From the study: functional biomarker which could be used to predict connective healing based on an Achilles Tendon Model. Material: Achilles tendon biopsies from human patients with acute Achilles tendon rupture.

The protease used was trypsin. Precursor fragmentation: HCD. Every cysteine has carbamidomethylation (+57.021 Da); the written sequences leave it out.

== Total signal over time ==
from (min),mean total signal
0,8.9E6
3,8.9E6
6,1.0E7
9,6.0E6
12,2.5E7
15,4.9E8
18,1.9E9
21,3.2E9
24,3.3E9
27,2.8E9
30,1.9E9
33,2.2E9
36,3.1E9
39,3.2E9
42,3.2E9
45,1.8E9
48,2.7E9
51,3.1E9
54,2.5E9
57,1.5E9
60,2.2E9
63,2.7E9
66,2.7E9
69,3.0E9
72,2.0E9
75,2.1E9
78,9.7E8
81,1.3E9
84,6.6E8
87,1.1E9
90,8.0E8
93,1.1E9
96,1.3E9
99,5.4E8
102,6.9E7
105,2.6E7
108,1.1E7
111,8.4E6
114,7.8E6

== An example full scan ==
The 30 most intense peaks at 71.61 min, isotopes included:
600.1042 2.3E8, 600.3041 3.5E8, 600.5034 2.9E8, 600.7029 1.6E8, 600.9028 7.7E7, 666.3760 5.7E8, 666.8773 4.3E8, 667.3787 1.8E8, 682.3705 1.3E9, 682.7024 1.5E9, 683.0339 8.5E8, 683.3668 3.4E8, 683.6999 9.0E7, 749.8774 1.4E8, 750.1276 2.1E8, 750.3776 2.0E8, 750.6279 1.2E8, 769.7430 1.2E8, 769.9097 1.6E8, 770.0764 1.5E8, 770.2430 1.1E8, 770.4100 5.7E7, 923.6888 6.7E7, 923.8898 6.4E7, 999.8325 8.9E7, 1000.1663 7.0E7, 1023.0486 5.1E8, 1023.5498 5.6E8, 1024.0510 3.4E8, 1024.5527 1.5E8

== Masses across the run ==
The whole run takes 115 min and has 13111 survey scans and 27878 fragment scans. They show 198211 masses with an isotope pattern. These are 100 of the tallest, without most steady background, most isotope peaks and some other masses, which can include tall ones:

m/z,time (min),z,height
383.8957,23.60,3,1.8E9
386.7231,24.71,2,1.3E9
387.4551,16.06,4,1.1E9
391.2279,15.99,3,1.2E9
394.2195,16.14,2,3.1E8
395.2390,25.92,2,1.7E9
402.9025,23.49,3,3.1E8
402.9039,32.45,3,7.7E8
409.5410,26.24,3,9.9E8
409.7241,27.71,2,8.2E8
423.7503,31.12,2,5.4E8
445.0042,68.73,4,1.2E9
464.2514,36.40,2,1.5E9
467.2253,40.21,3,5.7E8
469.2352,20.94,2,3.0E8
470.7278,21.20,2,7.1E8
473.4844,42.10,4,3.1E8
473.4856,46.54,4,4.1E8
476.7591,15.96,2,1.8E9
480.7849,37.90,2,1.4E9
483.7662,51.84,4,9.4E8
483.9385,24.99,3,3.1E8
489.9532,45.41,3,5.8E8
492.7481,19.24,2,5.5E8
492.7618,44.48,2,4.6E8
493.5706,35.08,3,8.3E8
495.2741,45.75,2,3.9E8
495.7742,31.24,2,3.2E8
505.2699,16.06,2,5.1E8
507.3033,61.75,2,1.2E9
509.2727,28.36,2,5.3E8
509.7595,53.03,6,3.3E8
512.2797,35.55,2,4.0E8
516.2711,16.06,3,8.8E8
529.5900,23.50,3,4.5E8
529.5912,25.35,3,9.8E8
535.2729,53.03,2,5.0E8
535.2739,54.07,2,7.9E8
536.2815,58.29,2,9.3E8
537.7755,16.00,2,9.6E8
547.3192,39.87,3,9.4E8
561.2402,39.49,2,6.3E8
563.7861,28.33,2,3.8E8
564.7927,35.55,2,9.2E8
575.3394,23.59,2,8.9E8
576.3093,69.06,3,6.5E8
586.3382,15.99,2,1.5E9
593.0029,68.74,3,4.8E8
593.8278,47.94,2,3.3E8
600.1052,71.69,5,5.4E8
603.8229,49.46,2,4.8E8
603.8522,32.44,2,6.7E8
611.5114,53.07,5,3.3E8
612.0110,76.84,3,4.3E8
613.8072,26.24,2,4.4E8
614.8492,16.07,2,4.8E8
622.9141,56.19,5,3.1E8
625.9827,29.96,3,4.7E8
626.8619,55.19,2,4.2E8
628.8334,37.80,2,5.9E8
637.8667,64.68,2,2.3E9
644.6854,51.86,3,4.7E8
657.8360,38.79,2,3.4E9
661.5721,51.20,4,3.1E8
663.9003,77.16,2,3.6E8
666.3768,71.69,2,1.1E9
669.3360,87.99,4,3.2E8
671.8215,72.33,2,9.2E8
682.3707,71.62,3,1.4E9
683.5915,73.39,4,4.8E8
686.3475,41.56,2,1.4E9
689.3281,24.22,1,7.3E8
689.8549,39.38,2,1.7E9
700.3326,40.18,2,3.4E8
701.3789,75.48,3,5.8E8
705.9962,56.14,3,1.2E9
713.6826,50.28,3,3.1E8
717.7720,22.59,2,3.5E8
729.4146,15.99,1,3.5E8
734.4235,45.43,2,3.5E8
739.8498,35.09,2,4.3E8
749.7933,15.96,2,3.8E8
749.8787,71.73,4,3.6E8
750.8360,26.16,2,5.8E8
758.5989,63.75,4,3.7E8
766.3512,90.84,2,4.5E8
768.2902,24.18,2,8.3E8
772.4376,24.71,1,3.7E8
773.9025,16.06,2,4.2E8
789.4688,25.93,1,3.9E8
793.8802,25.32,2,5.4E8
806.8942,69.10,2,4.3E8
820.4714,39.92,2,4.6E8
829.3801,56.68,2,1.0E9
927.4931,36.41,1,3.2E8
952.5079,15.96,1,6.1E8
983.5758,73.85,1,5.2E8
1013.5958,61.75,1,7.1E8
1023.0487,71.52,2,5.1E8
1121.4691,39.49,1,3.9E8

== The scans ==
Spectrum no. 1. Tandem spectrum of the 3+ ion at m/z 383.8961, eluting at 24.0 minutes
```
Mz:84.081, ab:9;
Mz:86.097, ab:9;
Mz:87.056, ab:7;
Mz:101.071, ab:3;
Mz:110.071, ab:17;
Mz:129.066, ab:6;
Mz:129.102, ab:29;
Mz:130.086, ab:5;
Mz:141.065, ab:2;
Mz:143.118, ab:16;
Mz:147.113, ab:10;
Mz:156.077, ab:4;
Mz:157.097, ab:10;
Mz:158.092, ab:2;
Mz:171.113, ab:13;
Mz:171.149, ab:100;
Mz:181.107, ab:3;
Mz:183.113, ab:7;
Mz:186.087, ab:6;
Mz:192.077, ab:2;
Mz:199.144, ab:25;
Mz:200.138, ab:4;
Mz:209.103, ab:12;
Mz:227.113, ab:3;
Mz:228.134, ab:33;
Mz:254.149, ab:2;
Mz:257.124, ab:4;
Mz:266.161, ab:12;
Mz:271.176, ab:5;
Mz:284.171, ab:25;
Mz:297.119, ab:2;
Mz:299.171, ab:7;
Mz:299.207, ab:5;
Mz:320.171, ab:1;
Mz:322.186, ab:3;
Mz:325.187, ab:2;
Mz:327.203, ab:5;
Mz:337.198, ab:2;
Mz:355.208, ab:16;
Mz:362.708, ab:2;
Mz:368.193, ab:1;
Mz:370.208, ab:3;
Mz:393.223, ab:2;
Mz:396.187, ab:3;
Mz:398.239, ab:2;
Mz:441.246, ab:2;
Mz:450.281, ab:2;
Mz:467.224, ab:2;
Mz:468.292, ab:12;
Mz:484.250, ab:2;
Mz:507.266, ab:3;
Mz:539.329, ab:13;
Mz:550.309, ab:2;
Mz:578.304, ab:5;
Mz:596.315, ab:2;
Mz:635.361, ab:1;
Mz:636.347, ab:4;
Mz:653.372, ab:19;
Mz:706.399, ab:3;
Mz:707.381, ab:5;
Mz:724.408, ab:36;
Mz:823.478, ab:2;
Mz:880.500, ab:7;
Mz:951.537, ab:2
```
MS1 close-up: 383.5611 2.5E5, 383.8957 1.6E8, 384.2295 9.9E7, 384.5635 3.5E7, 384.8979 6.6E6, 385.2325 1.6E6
Possible identities: {"VVAGVANALAHK": "99%"}
From: Hemoglobin subunit beta (HBB, P68871) (or a close relative)
Explained peaks:
```
Mz:84.081, ab:9, ion:K-17 immonium;
Mz:86.097, ab:9, ion:L/I immonium;
Mz:87.056, ab:7, ion:N immonium;
Mz:101.071, ab:3, ion:int(AG-28);
Mz:110.071, ab:17, ion:H immonium;
Mz:129.066, ab:6, ion:int(AG);
Mz:129.102, ab:29, ion:y1-18;
Mz:130.086, ab:5, ion:y1-17;
Mz:141.065, ab:2, ion:?;
Mz:143.118, ab:16, ion:int(VA-28);
Mz:147.113, ab:10, ion:y1;
Mz:156.077, ab:4, ion:?;
Mz:157.097, ab:10, ion:int(GV);
Mz:158.092, ab:2, ion:int(AN-28);
Mz:171.113, ab:13, ion:int(VA);
Mz:171.149, ab:100, ion:a2;
Mz:181.107, ab:3, ion:int(AH-28);
Mz:183.113, ab:7, ion:?;
Mz:186.087, ab:6, ion:int(AN);
Mz:192.077, ab:2, ion:?;
Mz:199.144, ab:25, ion:b2;
Mz:200.138, ab:4, ion:?;
Mz:209.103, ab:12, ion:int(AH);
Mz:227.113, ab:3, ion:?;
Mz:228.134, ab:33, ion:int(VAG);
Mz:254.149, ab:2, ion:?;
Mz:257.124, ab:4, ion:int(ANA);
Mz:266.161, ab:12, ion:y2-18;
Mz:271.176, ab:5, ion:?;
Mz:284.171, ab:25, ion:y2;
Mz:297.119, ab:2, ion:?;
Mz:299.171, ab:7, ion:int(NAL);
Mz:299.207, ab:5, ion:a4;
Mz:320.171, ab:1, ion:?;
Mz:322.186, ab:3, ion:int(LAH);
Mz:325.187, ab:2, ion:?;
Mz:327.203, ab:5, ion:b4;
Mz:337.198, ab:2, ion:y3-18;
Mz:355.208, ab:16, ion:y3;
Mz:362.708, ab:2, ion:y7(2+);
Mz:368.193, ab:1, ion:?;
Mz:370.208, ab:3, ion:int(ANAL);
Mz:393.223, ab:2, ion:int(ALAH);
Mz:396.187, ab:3, ion:?;
Mz:398.239, ab:2, ion:?;
Mz:441.246, ab:2, ion:?;
Mz:450.281, ab:2, ion:y4-18;
Mz:467.224, ab:2, ion:?;
Mz:468.292, ab:12, ion:y4;
Mz:484.250, ab:2, ion:?;
Mz:507.266, ab:3, ion:?;
Mz:539.329, ab:13, ion:y5;
Mz:550.309, ab:2, ion:?;
Mz:578.304, ab:5, ion:?;
Mz:596.315, ab:2, ion:?;
Mz:635.361, ab:1, ion:?;
Mz:636.347, ab:4, ion:y6-17;
Mz:653.372, ab:19, ion:y6;
Mz:706.399, ab:3, ion:?;
Mz:707.381, ab:5, ion:y7-17;
Mz:724.408, ab:36, ion:y7;
Mz:823.478, ab:2, ion:y8;
Mz:880.500, ab:7, ion:y9;
Mz:951.537, ab:2, ion:y10
```

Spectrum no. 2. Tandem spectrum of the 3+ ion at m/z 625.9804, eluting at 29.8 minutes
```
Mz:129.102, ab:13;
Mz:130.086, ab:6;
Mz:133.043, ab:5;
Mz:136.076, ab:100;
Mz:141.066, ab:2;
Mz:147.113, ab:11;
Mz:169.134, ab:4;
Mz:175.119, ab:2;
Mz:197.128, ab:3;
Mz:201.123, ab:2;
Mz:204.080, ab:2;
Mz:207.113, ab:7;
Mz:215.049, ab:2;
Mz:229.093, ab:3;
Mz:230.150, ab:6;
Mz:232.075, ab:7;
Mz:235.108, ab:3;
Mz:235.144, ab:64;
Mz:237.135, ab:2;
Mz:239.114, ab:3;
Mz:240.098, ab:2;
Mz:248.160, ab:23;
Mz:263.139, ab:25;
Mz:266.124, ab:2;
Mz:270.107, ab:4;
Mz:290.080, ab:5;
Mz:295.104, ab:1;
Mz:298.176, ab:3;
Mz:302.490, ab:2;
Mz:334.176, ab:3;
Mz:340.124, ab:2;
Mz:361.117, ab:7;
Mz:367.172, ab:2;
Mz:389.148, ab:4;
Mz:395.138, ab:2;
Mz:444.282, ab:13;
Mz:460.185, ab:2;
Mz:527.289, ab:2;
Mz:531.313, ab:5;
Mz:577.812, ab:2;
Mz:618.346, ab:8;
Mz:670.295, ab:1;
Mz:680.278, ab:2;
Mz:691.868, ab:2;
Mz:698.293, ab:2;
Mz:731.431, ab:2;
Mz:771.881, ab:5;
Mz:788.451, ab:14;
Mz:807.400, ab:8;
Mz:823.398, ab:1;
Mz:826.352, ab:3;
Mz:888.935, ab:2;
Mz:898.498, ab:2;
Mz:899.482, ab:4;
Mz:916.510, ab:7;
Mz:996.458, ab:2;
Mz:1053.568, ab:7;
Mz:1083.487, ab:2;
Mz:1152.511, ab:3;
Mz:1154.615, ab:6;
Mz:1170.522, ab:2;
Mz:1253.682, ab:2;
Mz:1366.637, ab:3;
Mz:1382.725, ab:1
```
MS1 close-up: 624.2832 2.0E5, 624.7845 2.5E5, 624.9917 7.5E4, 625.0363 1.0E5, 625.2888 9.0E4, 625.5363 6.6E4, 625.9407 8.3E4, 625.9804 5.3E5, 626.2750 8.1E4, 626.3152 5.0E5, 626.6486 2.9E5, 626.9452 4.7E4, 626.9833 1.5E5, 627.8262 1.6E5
Possible identities: {"VYACEVTHQGLSSPVTK": "99%"}
From: Immunoglobulin kappa light chain (P0DOX7) (or a close relative)
Explained peaks:
```
Mz:129.102, ab:13, ion:y1-18;
Mz:130.086, ab:6, ion:y1-17;
Mz:133.043, ab:5, ion:C(cam) immonium;
Mz:136.076, ab:100, ion:Y immonium;
Mz:141.066, ab:2, ion:?;
Mz:147.113, ab:11, ion:y1;
Mz:169.134, ab:4, ion:int(PV-28);
Mz:175.119, ab:2, ion:?;
Mz:197.128, ab:3, ion:int(PV);
Mz:201.123, ab:2, ion:int(VT);
Mz:204.080, ab:2, ion:int(AC-28);
Mz:207.113, ab:7, ion:int(YA-28);
Mz:215.049, ab:2, ion:?;
Mz:229.093, ab:3, ion:?;
Mz:230.150, ab:6, ion:y2-18;
Mz:232.075, ab:7, ion:int(AC);
Mz:235.108, ab:3, ion:int(YA);
Mz:235.144, ab:64, ion:a2;
Mz:237.135, ab:2, ion:?;
Mz:239.114, ab:3, ion:int(TH);
Mz:240.098, ab:2, ion:?;
Mz:248.160, ab:23, ion:y2;
Mz:263.139, ab:25, ion:b2;
Mz:266.124, ab:2, ion:int(HQ);
Mz:270.107, ab:4, ion:?;
Mz:290.080, ab:5, ion:int(CE);
Mz:295.104, ab:1, ion:?;
Mz:298.176, ab:3, ion:int(PVT);
Mz:302.490, ab:2, ion:?;
Mz:334.176, ab:3, ion:b3;
Mz:340.124, ab:2, ion:?;
Mz:361.117, ab:7, ion:int(ACE);
Mz:367.172, ab:2, ion:int(THQ);
Mz:389.148, ab:4, ion:int(CEV);
Mz:395.138, ab:2, ion:int(YAC);
Mz:444.282, ab:13, ion:y4;
Mz:460.185, ab:2, ion:int(ACEV);
Mz:527.289, ab:2, ion:y10(2+);
Mz:531.313, ab:5, ion:y5;
Mz:577.812, ab:2, ion:y11(2+);
Mz:618.346, ab:8, ion:y6;
Mz:670.295, ab:1, ion:?;
Mz:680.278, ab:2, ion:?;
Mz:691.868, ab:2, ion:y13(2+);
Mz:698.293, ab:2, ion:?;
Mz:731.431, ab:2, ion:y7;
Mz:771.881, ab:5, ion:y14(2+);
Mz:788.451, ab:14, ion:y8;
Mz:807.400, ab:8, ion:y15(2+);
Mz:823.398, ab:1, ion:?;
Mz:826.352, ab:3, ion:?;
Mz:888.935, ab:2, ion:y16(2+);
Mz:898.498, ab:2, ion:y9-18;
Mz:899.482, ab:4, ion:y9-17;
Mz:916.510, ab:7, ion:y9;
Mz:996.458, ab:2, ion:?;
Mz:1053.568, ab:7, ion:y10;
Mz:1083.487, ab:2, ion:?;
Mz:1152.511, ab:3, ion:?;
Mz:1154.615, ab:6, ion:y11;
Mz:1170.522, ab:2, ion:?;
Mz:1253.682, ab:2, ion:y12;
Mz:1366.637, ab:3, ion:?;
Mz:1382.725, ab:1, ion:y13
```

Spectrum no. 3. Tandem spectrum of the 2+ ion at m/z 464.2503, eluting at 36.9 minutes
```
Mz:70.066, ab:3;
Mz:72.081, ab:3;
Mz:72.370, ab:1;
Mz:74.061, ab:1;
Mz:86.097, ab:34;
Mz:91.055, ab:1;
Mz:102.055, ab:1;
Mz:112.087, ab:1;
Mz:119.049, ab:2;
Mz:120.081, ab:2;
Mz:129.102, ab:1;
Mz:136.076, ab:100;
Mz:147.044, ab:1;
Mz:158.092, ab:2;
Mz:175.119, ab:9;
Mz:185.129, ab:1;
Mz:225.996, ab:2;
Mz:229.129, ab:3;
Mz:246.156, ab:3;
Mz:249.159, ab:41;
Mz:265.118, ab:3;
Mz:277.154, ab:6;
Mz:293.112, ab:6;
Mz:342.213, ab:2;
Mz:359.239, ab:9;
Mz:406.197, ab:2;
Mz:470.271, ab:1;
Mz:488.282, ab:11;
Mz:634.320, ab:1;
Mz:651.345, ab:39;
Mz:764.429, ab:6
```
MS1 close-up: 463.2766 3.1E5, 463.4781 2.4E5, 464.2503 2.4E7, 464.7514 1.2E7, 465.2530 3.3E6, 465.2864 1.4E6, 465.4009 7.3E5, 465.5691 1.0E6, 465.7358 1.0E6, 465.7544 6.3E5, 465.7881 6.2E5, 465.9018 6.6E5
Possible identities: {"YLYEIAR": "99%"}
From: Albumin (ALB, P02768)
Explained peaks:
```
Mz:70.066, ab:3, ion:?;
Mz:72.081, ab:3, ion:?;
Mz:72.370, ab:1, ion:?;
Mz:74.061, ab:1, ion:?;
Mz:86.097, ab:34, ion:L/I immonium;
Mz:91.055, ab:1, ion:?;
Mz:102.055, ab:1, ion:E immonium;
Mz:112.087, ab:1, ion:R-17 immonium;
Mz:119.049, ab:2, ion:?;
Mz:120.081, ab:2, ion:?;
Mz:129.102, ab:1, ion:?;
Mz:136.076, ab:100, ion:Y immonium;
Mz:147.044, ab:1, ion:?;
Mz:158.092, ab:2, ion:y1-17;
Mz:175.119, ab:9, ion:y1;
Mz:185.129, ab:1, ion:int(IA);
Mz:225.996, ab:2, ion:?;
Mz:229.129, ab:3, ion:y2-17;
Mz:246.156, ab:3, ion:y2;
Mz:249.159, ab:41, ion:a2;
Mz:265.118, ab:3, ion:int(YE-28);
Mz:277.154, ab:6, ion:b2;
Mz:293.112, ab:6, ion:int(YE);
Mz:342.213, ab:2, ion:y3-17;
Mz:359.239, ab:9, ion:y3;
Mz:406.197, ab:2, ion:int(LYE);
Mz:470.271, ab:1, ion:y4-18;
Mz:488.282, ab:11, ion:y4;
Mz:634.320, ab:1, ion:y5-17;
Mz:651.345, ab:39, ion:y5;
Mz:764.429, ab:6, ion:y6
```

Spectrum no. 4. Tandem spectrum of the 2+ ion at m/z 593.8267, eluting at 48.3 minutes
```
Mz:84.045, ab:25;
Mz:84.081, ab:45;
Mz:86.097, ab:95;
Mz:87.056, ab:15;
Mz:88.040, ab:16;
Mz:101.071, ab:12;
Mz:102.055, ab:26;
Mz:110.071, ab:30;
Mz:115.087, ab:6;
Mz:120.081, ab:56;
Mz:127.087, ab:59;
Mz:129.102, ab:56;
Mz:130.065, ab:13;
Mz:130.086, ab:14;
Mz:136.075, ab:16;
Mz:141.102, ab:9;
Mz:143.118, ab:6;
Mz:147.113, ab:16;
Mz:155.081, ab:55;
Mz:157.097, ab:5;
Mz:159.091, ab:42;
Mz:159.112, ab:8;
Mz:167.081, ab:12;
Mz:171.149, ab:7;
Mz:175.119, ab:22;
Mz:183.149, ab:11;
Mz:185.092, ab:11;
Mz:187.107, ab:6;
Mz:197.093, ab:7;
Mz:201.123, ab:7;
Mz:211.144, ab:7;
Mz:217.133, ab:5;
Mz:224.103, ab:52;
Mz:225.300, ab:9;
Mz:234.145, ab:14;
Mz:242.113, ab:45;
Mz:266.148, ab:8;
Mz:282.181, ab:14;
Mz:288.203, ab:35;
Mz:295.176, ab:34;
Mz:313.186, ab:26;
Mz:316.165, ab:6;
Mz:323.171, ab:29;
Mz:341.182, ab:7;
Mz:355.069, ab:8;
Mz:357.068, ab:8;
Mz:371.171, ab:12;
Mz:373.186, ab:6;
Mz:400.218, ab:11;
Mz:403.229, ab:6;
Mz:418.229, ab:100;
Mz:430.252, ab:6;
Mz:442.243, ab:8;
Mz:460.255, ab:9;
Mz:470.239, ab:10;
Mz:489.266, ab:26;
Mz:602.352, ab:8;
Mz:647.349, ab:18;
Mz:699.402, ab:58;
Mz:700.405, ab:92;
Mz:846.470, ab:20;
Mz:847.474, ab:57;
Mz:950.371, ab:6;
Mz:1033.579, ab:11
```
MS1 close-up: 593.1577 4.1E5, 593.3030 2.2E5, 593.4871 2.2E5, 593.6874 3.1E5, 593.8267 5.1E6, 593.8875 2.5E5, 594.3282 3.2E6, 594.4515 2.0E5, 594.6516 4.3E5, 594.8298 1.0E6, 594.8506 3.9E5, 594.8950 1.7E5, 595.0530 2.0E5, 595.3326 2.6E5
Possible identities: {"GPSVFPLAPSSK": "99%"}
From: Immunoglobulin gamma-1 heavy chain (P0DOX5) (or a close relative)
Explained peaks:
```
Mz:84.045, ab:25, ion:?;
Mz:84.081, ab:45, ion:K-17 immonium;
Mz:86.097, ab:95, ion:L/I immonium;
Mz:87.056, ab:15, ion:?;
Mz:88.040, ab:16, ion:?;
Mz:101.071, ab:12, ion:?;
Mz:102.055, ab:26, ion:?;
Mz:110.071, ab:30, ion:?;
Mz:115.087, ab:6, ion:?;
Mz:120.081, ab:56, ion:F immonium;
Mz:127.087, ab:59, ion:a2;
Mz:129.102, ab:56, ion:y1-18;
Mz:130.065, ab:13, ion:?;
Mz:130.086, ab:14, ion:y1-17;
Mz:136.075, ab:16, ion:?;
Mz:141.102, ab:9, ion:?;
Mz:143.118, ab:6, ion:?;
Mz:147.113, ab:16, ion:y1;
Mz:155.081, ab:55, ion:b2;
Mz:157.097, ab:5, ion:int(PS-28);
Mz:159.091, ab:42, ion:?;
Mz:159.112, ab:8, ion:int(SV-28);
Mz:167.081, ab:12, ion:int(PS-18);
Mz:171.149, ab:7, ion:?;
Mz:175.119, ab:22, ion:?;
Mz:183.149, ab:11, ion:int(PL-28);
Mz:185.092, ab:11, ion:int(PS);
Mz:187.107, ab:6, ion:int(SV);
Mz:197.093, ab:7, ion:?;
Mz:201.123, ab:7, ion:?;
Mz:211.144, ab:7, ion:int(PL);
Mz:217.133, ab:5, ion:?;
Mz:224.103, ab:52, ion:b3-18;
Mz:225.300, ab:9, ion:?;
Mz:234.145, ab:14, ion:y2;
Mz:242.113, ab:45, ion:b3;
Mz:266.148, ab:8, ion:?;
Mz:282.181, ab:14, ion:int(PLA);
Mz:288.203, ab:35, ion:?;
Mz:295.176, ab:34, ion:?;
Mz:313.186, ab:26, ion:a4;
Mz:316.165, ab:6, ion:?;
Mz:323.171, ab:29, ion:b4-18;
Mz:341.182, ab:7, ion:b4;
Mz:355.069, ab:8, ion:?;
Mz:357.068, ab:8, ion:?;
Mz:371.171, ab:12, ion:?;
Mz:373.186, ab:6, ion:?;
Mz:400.218, ab:11, ion:y4-18;
Mz:403.229, ab:6, ion:?;
Mz:418.229, ab:100, ion:y4;
Mz:430.252, ab:6, ion:?;
Mz:442.243, ab:8, ion:?;
Mz:460.255, ab:9, ion:?;
Mz:470.239, ab:10, ion:b5-18;
Mz:489.266, ab:26, ion:y5;
Mz:602.352, ab:8, ion:y6;
Mz:647.349, ab:18, ion:?;
Mz:699.402, ab:58, ion:y7;
Mz:700.405, ab:92, ion:?;
Mz:846.470, ab:20, ion:y8;
Mz:847.474, ab:57, ion:?;
Mz:950.371, ab:6, ion:?;
Mz:1033.579, ab:11, ion:?
```

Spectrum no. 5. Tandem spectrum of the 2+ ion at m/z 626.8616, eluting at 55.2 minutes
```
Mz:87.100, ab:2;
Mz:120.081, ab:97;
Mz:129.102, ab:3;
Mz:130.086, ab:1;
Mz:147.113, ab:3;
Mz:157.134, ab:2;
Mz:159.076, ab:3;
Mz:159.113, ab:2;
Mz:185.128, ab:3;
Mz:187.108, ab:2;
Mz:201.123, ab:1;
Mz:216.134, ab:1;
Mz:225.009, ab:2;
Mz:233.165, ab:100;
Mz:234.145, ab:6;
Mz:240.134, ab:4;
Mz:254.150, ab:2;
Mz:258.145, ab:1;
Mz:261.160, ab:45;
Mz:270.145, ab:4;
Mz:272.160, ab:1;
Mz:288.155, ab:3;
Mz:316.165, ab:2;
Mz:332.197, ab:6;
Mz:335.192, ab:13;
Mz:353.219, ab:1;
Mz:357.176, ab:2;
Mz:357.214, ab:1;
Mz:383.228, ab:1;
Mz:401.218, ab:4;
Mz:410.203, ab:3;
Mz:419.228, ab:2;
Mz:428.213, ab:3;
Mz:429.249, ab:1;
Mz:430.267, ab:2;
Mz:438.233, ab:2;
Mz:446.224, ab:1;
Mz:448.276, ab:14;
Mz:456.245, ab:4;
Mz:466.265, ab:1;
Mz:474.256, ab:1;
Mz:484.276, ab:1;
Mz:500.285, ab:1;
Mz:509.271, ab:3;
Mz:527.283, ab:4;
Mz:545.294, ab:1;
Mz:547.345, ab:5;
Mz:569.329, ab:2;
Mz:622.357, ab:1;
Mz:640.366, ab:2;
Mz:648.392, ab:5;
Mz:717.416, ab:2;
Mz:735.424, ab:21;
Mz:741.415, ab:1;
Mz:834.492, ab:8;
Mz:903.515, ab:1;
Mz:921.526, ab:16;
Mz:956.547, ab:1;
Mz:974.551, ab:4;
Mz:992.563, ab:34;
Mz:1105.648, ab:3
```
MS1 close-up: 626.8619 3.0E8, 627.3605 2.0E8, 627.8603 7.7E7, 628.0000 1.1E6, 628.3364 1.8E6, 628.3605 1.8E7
Possible identities: {"FLASVSTVLTSK": "99%"}
From: Hemoglobin subunit alpha (HBA1, P69905) (or a close relative)
Explained peaks:
```
Mz:87.100, ab:2, ion:?;
Mz:120.081, ab:97, ion:F immonium;
Mz:129.102, ab:3, ion:y1-18;
Mz:130.086, ab:1, ion:y1-17;
Mz:147.113, ab:3, ion:y1;
Mz:157.134, ab:2, ion:int(LA-28);
Mz:159.076, ab:3, ion:int(AS);
Mz:159.113, ab:2, ion:int(SV-28);
Mz:185.128, ab:3, ion:int(LA);
Mz:187.108, ab:2, ion:int(SV);
Mz:201.123, ab:1, ion:int(TV);
Mz:216.134, ab:1, ion:y2-18;
Mz:225.009, ab:2, ion:?;
Mz:233.165, ab:100, ion:a2;
Mz:234.145, ab:6, ion:y2;
Mz:240.134, ab:4, ion:int(ASV-18);
Mz:254.150, ab:2, ion:int(LAS-18);
Mz:258.145, ab:1, ion:int(ASV);
Mz:261.160, ab:45, ion:b2;
Mz:270.145, ab:4, ion:int(VST-18);
Mz:272.160, ab:1, ion:int(LAS);
Mz:288.155, ab:3, ion:int(VST);
Mz:316.165, ab:2, ion:?;
Mz:332.197, ab:6, ion:b3;
Mz:335.192, ab:13, ion:y3;
Mz:353.219, ab:1, ion:?;
Mz:357.176, ab:2, ion:?;
Mz:357.214, ab:1, ion:?;
Mz:383.228, ab:1, ion:?;
Mz:401.218, ab:4, ion:b4-18;
Mz:410.203, ab:3, ion:?;
Mz:419.228, ab:2, ion:b4;
Mz:428.213, ab:3, ion:?;
Mz:429.249, ab:1, ion:?;
Mz:430.267, ab:2, ion:y4-18;
Mz:438.233, ab:2, ion:?;
Mz:446.224, ab:1, ion:?;
Mz:448.276, ab:14, ion:y4;
Mz:456.245, ab:4, ion:?;
Mz:466.265, ab:1, ion:?;
Mz:474.256, ab:1, ion:?;
Mz:484.276, ab:1, ion:?;
Mz:500.285, ab:1, ion:b5-18;
Mz:509.271, ab:3, ion:?;
Mz:527.283, ab:4, ion:?;
Mz:545.294, ab:1, ion:?;
Mz:547.345, ab:5, ion:y5;
Mz:569.329, ab:2, ion:?;
Mz:622.357, ab:1, ion:?;
Mz:640.366, ab:2, ion:?;
Mz:648.392, ab:5, ion:y6;
Mz:717.416, ab:2, ion:y7-18;
Mz:735.424, ab:21, ion:y7;
Mz:741.415, ab:1, ion:?;
Mz:834.492, ab:8, ion:y8;
Mz:903.515, ab:1, ion:y9-18;
Mz:921.526, ab:16, ion:y9;
Mz:956.547, ab:1, ion:?;
Mz:974.551, ab:4, ion:y10-18;
Mz:992.563, ab:34, ion:y10;
Mz:1105.648, ab:3, ion:y11
```

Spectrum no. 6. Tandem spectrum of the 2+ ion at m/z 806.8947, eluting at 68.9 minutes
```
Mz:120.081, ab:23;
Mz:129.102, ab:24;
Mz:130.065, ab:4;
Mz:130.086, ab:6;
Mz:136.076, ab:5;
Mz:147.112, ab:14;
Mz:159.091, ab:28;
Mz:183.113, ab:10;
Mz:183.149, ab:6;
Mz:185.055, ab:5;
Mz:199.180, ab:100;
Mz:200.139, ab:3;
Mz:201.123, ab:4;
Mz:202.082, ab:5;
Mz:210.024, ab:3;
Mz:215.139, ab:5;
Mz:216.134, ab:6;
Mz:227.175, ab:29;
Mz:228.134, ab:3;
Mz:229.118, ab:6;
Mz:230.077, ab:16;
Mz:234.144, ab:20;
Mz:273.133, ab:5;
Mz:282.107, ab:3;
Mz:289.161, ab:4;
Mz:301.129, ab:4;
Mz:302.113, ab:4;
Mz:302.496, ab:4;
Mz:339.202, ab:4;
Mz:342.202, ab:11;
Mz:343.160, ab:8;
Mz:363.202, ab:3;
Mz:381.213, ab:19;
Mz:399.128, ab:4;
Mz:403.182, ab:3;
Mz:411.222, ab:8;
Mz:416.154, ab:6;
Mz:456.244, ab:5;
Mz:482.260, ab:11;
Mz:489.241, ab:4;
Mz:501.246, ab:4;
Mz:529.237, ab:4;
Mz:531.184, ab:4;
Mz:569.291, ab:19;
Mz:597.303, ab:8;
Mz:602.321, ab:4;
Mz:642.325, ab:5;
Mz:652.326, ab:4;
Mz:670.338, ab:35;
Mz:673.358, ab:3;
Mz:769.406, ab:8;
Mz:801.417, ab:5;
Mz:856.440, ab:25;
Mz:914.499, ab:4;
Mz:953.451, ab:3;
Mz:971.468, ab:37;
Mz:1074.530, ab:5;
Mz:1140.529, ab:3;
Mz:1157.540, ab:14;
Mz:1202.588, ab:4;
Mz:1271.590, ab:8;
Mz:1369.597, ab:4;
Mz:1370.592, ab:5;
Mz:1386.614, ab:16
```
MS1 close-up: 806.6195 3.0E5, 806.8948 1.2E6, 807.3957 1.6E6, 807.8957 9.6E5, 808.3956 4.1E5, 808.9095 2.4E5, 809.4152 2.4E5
Possible identities: {"LLDNWDSVTSTFSK": "99%"}
From: Apolipoprotein A-I (APOA1, P02647)
Explained peaks:
```
Mz:120.081, ab:23, ion:F immonium;
Mz:129.102, ab:24, ion:y1-18;
Mz:130.065, ab:4, ion:?;
Mz:130.086, ab:6, ion:y1-17;
Mz:136.076, ab:5, ion:?;
Mz:147.112, ab:14, ion:y1;
Mz:159.091, ab:28, ion:W immonium;
Mz:183.113, ab:10, ion:int(VT-18);
Mz:183.149, ab:6, ion:?;
Mz:185.055, ab:5, ion:?;
Mz:199.180, ab:100, ion:a2;
Mz:200.139, ab:3, ion:?;
Mz:201.123, ab:4, ion:int(VT);
Mz:202.082, ab:5, ion:int(DN-28);
Mz:210.024, ab:3, ion:?;
Mz:215.139, ab:5, ion:?;
Mz:216.134, ab:6, ion:y2-18;
Mz:227.175, ab:29, ion:b2;
Mz:228.134, ab:3, ion:?;
Mz:229.118, ab:6, ion:int(LD);
Mz:230.077, ab:16, ion:int(DN);
Mz:234.144, ab:20, ion:y2;
Mz:273.133, ab:5, ion:int(NW-28);
Mz:282.107, ab:3, ion:?;
Mz:289.161, ab:4, ion:?;
Mz:301.129, ab:4, ion:int(NW);
Mz:302.113, ab:4, ion:int(WD);
Mz:302.496, ab:4, ion:?;
Mz:339.202, ab:4, ion:?;
Mz:342.202, ab:11, ion:b3;
Mz:343.160, ab:8, ion:int(LDN);
Mz:363.202, ab:3, ion:y3-18;
Mz:381.213, ab:19, ion:y3;
Mz:399.128, ab:4, ion:?;
Mz:403.182, ab:3, ion:int(DSVT);
Mz:411.222, ab:8, ion:?;
Mz:416.154, ab:6, ion:int(DNW);
Mz:456.244, ab:5, ion:b4;
Mz:482.260, ab:11, ion:y4;
Mz:489.241, ab:4, ion:?;
Mz:501.246, ab:4, ion:?;
Mz:529.237, ab:4, ion:int(LDNW);
Mz:531.184, ab:4, ion:int(DNWD);
Mz:569.291, ab:19, ion:y5;
Mz:597.303, ab:8, ion:?;
Mz:602.321, ab:4, ion:?;
Mz:642.325, ab:5, ion:b5;
Mz:652.326, ab:4, ion:y6-18;
Mz:670.338, ab:35, ion:y6;
Mz:673.358, ab:3, ion:?;
Mz:769.406, ab:8, ion:y7;
Mz:801.417, ab:5, ion:?;
Mz:856.440, ab:25, ion:y8;
Mz:914.499, ab:4, ion:?;
Mz:953.451, ab:3, ion:y9-18;
Mz:971.468, ab:37, ion:y9;
Mz:1074.530, ab:5, ion:?;
Mz:1140.529, ab:3, ion:?;
Mz:1157.540, ab:14, ion:y10;
Mz:1202.588, ab:4, ion:?;
Mz:1271.590, ab:8, ion:y11;
Mz:1369.597, ab:4, ion:y12-17;
Mz:1370.592, ab:5, ion:y12-17 iso1;
Mz:1386.614, ab:16, ion:y12
```

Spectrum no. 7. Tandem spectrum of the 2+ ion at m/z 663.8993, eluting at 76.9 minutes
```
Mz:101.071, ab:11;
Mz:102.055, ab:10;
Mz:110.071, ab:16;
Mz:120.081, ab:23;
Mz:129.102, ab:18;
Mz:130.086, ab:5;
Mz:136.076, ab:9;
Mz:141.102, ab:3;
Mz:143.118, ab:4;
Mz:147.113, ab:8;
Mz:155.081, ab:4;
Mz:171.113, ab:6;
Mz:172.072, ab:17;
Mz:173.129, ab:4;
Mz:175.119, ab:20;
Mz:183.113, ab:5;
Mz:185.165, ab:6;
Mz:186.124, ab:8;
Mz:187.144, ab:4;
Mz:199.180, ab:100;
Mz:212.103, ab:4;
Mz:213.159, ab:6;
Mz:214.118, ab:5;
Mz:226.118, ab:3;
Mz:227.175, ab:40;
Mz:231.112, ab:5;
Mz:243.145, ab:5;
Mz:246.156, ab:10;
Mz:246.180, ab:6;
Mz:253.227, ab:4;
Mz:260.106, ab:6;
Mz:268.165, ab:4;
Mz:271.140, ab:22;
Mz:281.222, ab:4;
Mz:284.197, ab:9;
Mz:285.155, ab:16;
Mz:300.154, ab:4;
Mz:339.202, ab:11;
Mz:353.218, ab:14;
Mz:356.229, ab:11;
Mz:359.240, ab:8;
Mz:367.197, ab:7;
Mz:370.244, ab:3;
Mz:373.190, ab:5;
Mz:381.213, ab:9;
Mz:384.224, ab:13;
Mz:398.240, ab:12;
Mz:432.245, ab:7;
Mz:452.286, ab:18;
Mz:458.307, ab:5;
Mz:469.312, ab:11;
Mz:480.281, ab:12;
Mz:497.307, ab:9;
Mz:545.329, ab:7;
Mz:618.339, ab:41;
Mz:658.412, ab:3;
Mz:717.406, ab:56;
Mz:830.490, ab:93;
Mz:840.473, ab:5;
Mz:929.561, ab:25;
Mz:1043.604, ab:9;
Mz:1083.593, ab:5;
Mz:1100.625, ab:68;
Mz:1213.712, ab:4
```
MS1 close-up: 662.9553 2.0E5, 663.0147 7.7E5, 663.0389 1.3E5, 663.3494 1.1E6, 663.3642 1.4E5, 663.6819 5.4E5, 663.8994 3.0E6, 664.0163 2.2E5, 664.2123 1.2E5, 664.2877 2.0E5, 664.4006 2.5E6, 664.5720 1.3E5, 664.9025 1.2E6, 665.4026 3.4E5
Possible identities: {"LLGNVLVCVLAR": "99%"}
From: Hemoglobin subunit delta (HBD, P02042) (or a close relative)
Explained peaks:
```
Mz:101.071, ab:11, ion:?;
Mz:102.055, ab:10, ion:?;
Mz:110.071, ab:16, ion:?;
Mz:120.081, ab:23, ion:?;
Mz:129.102, ab:18, ion:?;
Mz:130.086, ab:5, ion:?;
Mz:136.076, ab:9, ion:?;
Mz:141.102, ab:3, ion:?;
Mz:143.118, ab:4, ion:int(LG-28);
Mz:147.113, ab:8, ion:?;
Mz:155.081, ab:4, ion:?;
Mz:171.113, ab:6, ion:int(LG);
Mz:172.072, ab:17, ion:int(GN);
Mz:173.129, ab:4, ion:?;
Mz:175.119, ab:20, ion:y1;
Mz:183.113, ab:5, ion:?;
Mz:185.165, ab:6, ion:int(VL-28);
Mz:186.124, ab:8, ion:int(NV-28);
Mz:187.144, ab:4, ion:?;
Mz:199.180, ab:100, ion:a2;
Mz:212.103, ab:4, ion:?;
Mz:213.159, ab:6, ion:int(VL);
Mz:214.118, ab:5, ion:int(NV);
Mz:226.118, ab:3, ion:?;
Mz:227.175, ab:40, ion:b2;
Mz:231.112, ab:5, ion:?;
Mz:243.145, ab:5, ion:?;
Mz:246.156, ab:10, ion:y2;
Mz:246.180, ab:6, ion:?;
Mz:253.227, ab:4, ion:?;
Mz:260.106, ab:6, ion:int(VC);
Mz:268.165, ab:4, ion:?;
Mz:271.140, ab:22, ion:int(GNV);
Mz:281.222, ab:4, ion:?;
Mz:284.197, ab:9, ion:b3;
Mz:285.155, ab:16, ion:int(LGN);
Mz:300.154, ab:4, ion:?;
Mz:339.202, ab:11, ion:?;
Mz:353.218, ab:14, ion:?;
Mz:356.229, ab:11, ion:?;
Mz:359.240, ab:8, ion:y3;
Mz:367.197, ab:7, ion:?;
Mz:370.244, ab:3, ion:a4;
Mz:373.190, ab:5, ion:int(LVC);
Mz:381.213, ab:9, ion:b4-17;
Mz:384.224, ab:13, ion:int(LGNV);
Mz:398.240, ab:12, ion:b4;
Mz:432.245, ab:7, ion:?;
Mz:452.286, ab:18, ion:?;
Mz:458.307, ab:5, ion:y4;
Mz:469.312, ab:11, ion:a5;
Mz:480.281, ab:12, ion:b5-17;
Mz:497.307, ab:9, ion:b5;
Mz:545.329, ab:7, ion:?;
Mz:618.339, ab:41, ion:y5;
Mz:658.412, ab:3, ion:?;
Mz:717.406, ab:56, ion:y6;
Mz:830.490, ab:93, ion:y7;
Mz:840.473, ab:5, ion:?;
Mz:929.561, ab:25, ion:y8;
Mz:1043.604, ab:9, ion:y9;
Mz:1083.593, ab:5, ion:y10-17;
Mz:1100.625, ab:68, ion:y10;
Mz:1213.712, ab:4, ion:y11
```

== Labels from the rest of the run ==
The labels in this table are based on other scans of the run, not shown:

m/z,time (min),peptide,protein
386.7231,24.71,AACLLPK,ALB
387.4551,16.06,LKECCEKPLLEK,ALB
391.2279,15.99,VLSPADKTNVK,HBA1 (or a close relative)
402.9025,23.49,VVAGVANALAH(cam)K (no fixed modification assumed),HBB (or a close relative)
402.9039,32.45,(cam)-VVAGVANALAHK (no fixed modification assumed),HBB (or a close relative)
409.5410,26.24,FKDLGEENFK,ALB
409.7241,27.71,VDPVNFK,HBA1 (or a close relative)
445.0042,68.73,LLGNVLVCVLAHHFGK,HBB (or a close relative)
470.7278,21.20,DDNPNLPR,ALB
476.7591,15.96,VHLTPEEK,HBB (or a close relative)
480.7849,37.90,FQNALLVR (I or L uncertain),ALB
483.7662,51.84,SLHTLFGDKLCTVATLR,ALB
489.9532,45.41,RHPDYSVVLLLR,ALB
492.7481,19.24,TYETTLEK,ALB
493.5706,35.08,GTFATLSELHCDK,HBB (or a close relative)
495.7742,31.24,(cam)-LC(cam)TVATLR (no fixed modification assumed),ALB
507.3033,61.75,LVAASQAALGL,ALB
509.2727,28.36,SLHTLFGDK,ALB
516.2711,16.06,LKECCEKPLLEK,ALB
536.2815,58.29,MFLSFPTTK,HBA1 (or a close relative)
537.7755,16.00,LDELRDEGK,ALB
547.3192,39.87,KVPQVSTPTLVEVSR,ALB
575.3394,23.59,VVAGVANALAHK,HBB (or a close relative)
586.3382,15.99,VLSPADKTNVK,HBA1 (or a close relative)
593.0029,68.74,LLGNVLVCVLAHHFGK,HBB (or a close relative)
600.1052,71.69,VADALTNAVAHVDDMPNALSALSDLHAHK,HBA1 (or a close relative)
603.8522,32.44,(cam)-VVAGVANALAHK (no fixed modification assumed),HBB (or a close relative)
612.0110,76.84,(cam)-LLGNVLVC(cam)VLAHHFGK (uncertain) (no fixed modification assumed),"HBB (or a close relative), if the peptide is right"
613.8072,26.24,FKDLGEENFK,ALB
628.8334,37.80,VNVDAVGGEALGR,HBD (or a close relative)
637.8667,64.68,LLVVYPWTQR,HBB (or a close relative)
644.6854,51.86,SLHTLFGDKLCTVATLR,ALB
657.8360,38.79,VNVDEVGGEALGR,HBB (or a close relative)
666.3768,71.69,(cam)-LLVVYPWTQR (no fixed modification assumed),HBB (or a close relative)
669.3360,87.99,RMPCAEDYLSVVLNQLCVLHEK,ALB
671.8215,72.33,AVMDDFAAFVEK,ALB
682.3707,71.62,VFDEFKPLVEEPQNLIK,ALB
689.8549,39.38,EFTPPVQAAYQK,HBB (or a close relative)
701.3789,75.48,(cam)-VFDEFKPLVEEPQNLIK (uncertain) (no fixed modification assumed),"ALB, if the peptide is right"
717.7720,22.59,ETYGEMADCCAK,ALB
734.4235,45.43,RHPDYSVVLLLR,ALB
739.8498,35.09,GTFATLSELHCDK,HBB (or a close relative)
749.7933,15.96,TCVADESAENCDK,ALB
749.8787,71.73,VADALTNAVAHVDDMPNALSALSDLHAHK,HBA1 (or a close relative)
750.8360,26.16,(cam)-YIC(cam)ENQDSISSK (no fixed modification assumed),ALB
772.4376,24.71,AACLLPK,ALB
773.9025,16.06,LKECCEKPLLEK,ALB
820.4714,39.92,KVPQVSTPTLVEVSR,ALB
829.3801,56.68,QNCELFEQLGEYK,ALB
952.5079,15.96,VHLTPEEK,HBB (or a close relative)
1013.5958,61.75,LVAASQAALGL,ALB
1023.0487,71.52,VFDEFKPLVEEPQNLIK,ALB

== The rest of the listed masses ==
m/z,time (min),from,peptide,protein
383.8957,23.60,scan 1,VVAGVANALAHK,HBB (or a close relative)
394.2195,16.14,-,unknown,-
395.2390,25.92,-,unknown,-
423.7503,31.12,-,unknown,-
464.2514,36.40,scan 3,YLYEIAR,ALB
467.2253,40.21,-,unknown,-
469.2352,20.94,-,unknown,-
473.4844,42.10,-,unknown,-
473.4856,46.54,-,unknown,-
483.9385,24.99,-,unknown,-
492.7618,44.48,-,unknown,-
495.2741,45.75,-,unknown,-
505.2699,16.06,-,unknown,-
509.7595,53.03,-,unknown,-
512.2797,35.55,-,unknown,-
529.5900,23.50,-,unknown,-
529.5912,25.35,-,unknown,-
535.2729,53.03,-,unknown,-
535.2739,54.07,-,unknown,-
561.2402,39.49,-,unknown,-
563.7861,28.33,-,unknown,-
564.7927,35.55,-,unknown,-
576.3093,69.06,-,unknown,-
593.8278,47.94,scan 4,GPSVFPLAPSSK,Immunoglobulin gamma-1 heavy chain (P0DOX5) (or a close relative)
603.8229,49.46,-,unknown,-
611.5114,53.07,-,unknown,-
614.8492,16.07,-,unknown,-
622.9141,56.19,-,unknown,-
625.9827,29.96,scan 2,VYACEVTHQGLSSPVTK,Immunoglobulin kappa light chain (P0DOX7) (or a close relative)
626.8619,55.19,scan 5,FLASVSTVLTSK,HBA1 (or a close relative)
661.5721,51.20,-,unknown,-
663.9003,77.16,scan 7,LLGNVLVCVLAR,HBD (or a close relative)
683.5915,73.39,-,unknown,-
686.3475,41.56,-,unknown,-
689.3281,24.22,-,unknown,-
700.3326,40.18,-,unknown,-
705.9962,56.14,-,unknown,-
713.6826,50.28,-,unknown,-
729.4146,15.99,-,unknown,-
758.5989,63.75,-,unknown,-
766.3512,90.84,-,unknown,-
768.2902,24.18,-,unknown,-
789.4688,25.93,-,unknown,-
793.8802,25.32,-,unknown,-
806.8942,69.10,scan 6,LLDNWDSVTSTFSK,APOA1
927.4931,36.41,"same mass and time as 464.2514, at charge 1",YLYEIAR,ALB
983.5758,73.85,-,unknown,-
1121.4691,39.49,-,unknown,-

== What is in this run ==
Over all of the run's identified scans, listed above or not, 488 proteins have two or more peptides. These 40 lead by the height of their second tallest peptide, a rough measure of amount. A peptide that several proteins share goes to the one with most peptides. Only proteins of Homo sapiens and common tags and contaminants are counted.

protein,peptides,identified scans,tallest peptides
"Hemoglobin subunit beta (HBB, P68871)",73,393,3.4E9 2.3E9 1.8E9
"Albumin (ALB, P02768)",198,827,1.7E9 1.5E9 1.5E9
"Hemoglobin subunit alpha (HBA1, P69905)",90,374,2.4E9 1.5E9 1.2E9
"Hemoglobin subunit delta (HBD, P02042)",12,44,5.9E8 3.6E8 8.8E7
Immunoglobulin gamma-1 heavy chain (P0DOX5),25,98,4.7E8 3.3E8 2.4E8
"Apolipoprotein A-I (APOA1, P02647)",42,89,4.3E8 2.6E8 2.3E8
Immunoglobulin kappa light chain (P0DOX7),18,80,4.7E8 2.4E8 1.5E8
"Trypsin (P00761, Sus scrofa), a common contaminant",11,24,3.0E8 2.3E8 1.1E8
"Alpha-1-antitrypsin (SERPINA1, P01009)",43,100,2.2E8 1.8E8 1.4E8
"Biglycan (BGN, P21810)",24,63,2.3E8 1.8E8 8.7E7
"Prolargin (PRELP, P51888)",37,83,1.9E8 1.6E8 1.2E8
"Immunoglobulin heavy constant gamma 2 (IGHG2, P01859)",13,36,2.6E8 1.6E8 5.3E7
"Cartilage oligomeric matrix protein (COMP, P49747)",47,114,2.1E8 1.5E8 9.2E7
"Decorin (DCN, P07585)",31,79,1.8E8 1.4E8 9.5E7
"Collagen alpha-3(VI) chain (COL6A3, P12111)",178,346,1.4E8 1.2E8 1.2E8
"Serotransferrin (TF, P02787)",70,145,1.6E8 1.2E8 9.8E7
"Collagen alpha-2(VI) chain (COL6A2, P12110)",45,89,1.1E8 1.0E8 9.4E7
"Actin, cytoplasmic 2 (ACTG1, P63261)",27,49,1.1E8 1.0E8 8.2E7
"Collagen alpha-1(VI) chain (COL6A1, P12109)",55,128,1.0E8 9.9E7 8.0E7
"Fibromodulin (FMOD, Q06828)",18,41,1.8E8 9.5E7 4.5E7
"Carbonic anhydrase 1 (CA1, P00915)",22,58,2.2E8 8.8E7 6.8E7
"Immunoglobulin heavy constant alpha 1 (IGHA1, P01876)",13,39,1.0E8 7.7E7 7.2E7
Immunoglobulin lambda-1 light chain (P0DOX8) (or a close relative),11,28,1.8E8 7.7E7 3.9E7
"Peroxiredoxin-2 (PRDX2, P32119)",22,42,1.0E8 6.9E7 6.1E7
"Neutrophil defensin 3 (DEFA3, P59666) (or a close relative)",4,4,6.7E7 6.2E7 3.7E7
"Hemopexin (HPX, P02790)",23,40,6.5E7 6.1E7 4.6E7
"Clusterin (CLU, P10909)",28,41,7.5E7 5.8E7 4.6E7
"Collagen alpha-1(I) chain (COL1A1, P02452)",28,40,2.5E8 5.4E7 3.8E7
"Transthyretin (TTR, P02766)",19,46,1.3E8 4.6E7 3.5E7
"Lumican (LUM, P51884)",18,29,4.9E7 4.6E7 3.8E7
"Apolipoprotein A-II (APOA2, P02652)",12,25,1.3E8 4.6E7 3.4E7
"Histone H4 (H4C1, P62805)",5,6,6.1E7 4.5E7 6.2E6
"Collagen alpha-2(I) chain (COL1A2, P08123)",16,27,8.4E7 4.4E7 3.1E7
"Complement C3 (C3, P01024)",98,165,5.4E7 4.2E7 4.1E7
"Vitamin D-binding protein (GC, P02774)",26,50,5.6E7 4.2E7 3.1E7
"Vimentin (VIM, P08670)",43,77,4.2E7 4.1E7 3.9E7
"Cartilage intermediate layer protein 1 (CILP, O75339)",26,44,4.3E7 4.0E7 3.6E7
"Alpha-2-macroglobulin (A2M, P01023)",66,113,5.6E7 3.5E7 3.2E7
"Immunoglobulin heavy constant mu (IGHM, P01871)",15,28,3.7E7 3.3E7 2.1E7
"Immunoglobulin kappa variable 3-20 (IGKV3-20, P01619)",6,9,3.8E7 3.3E7 2.4E6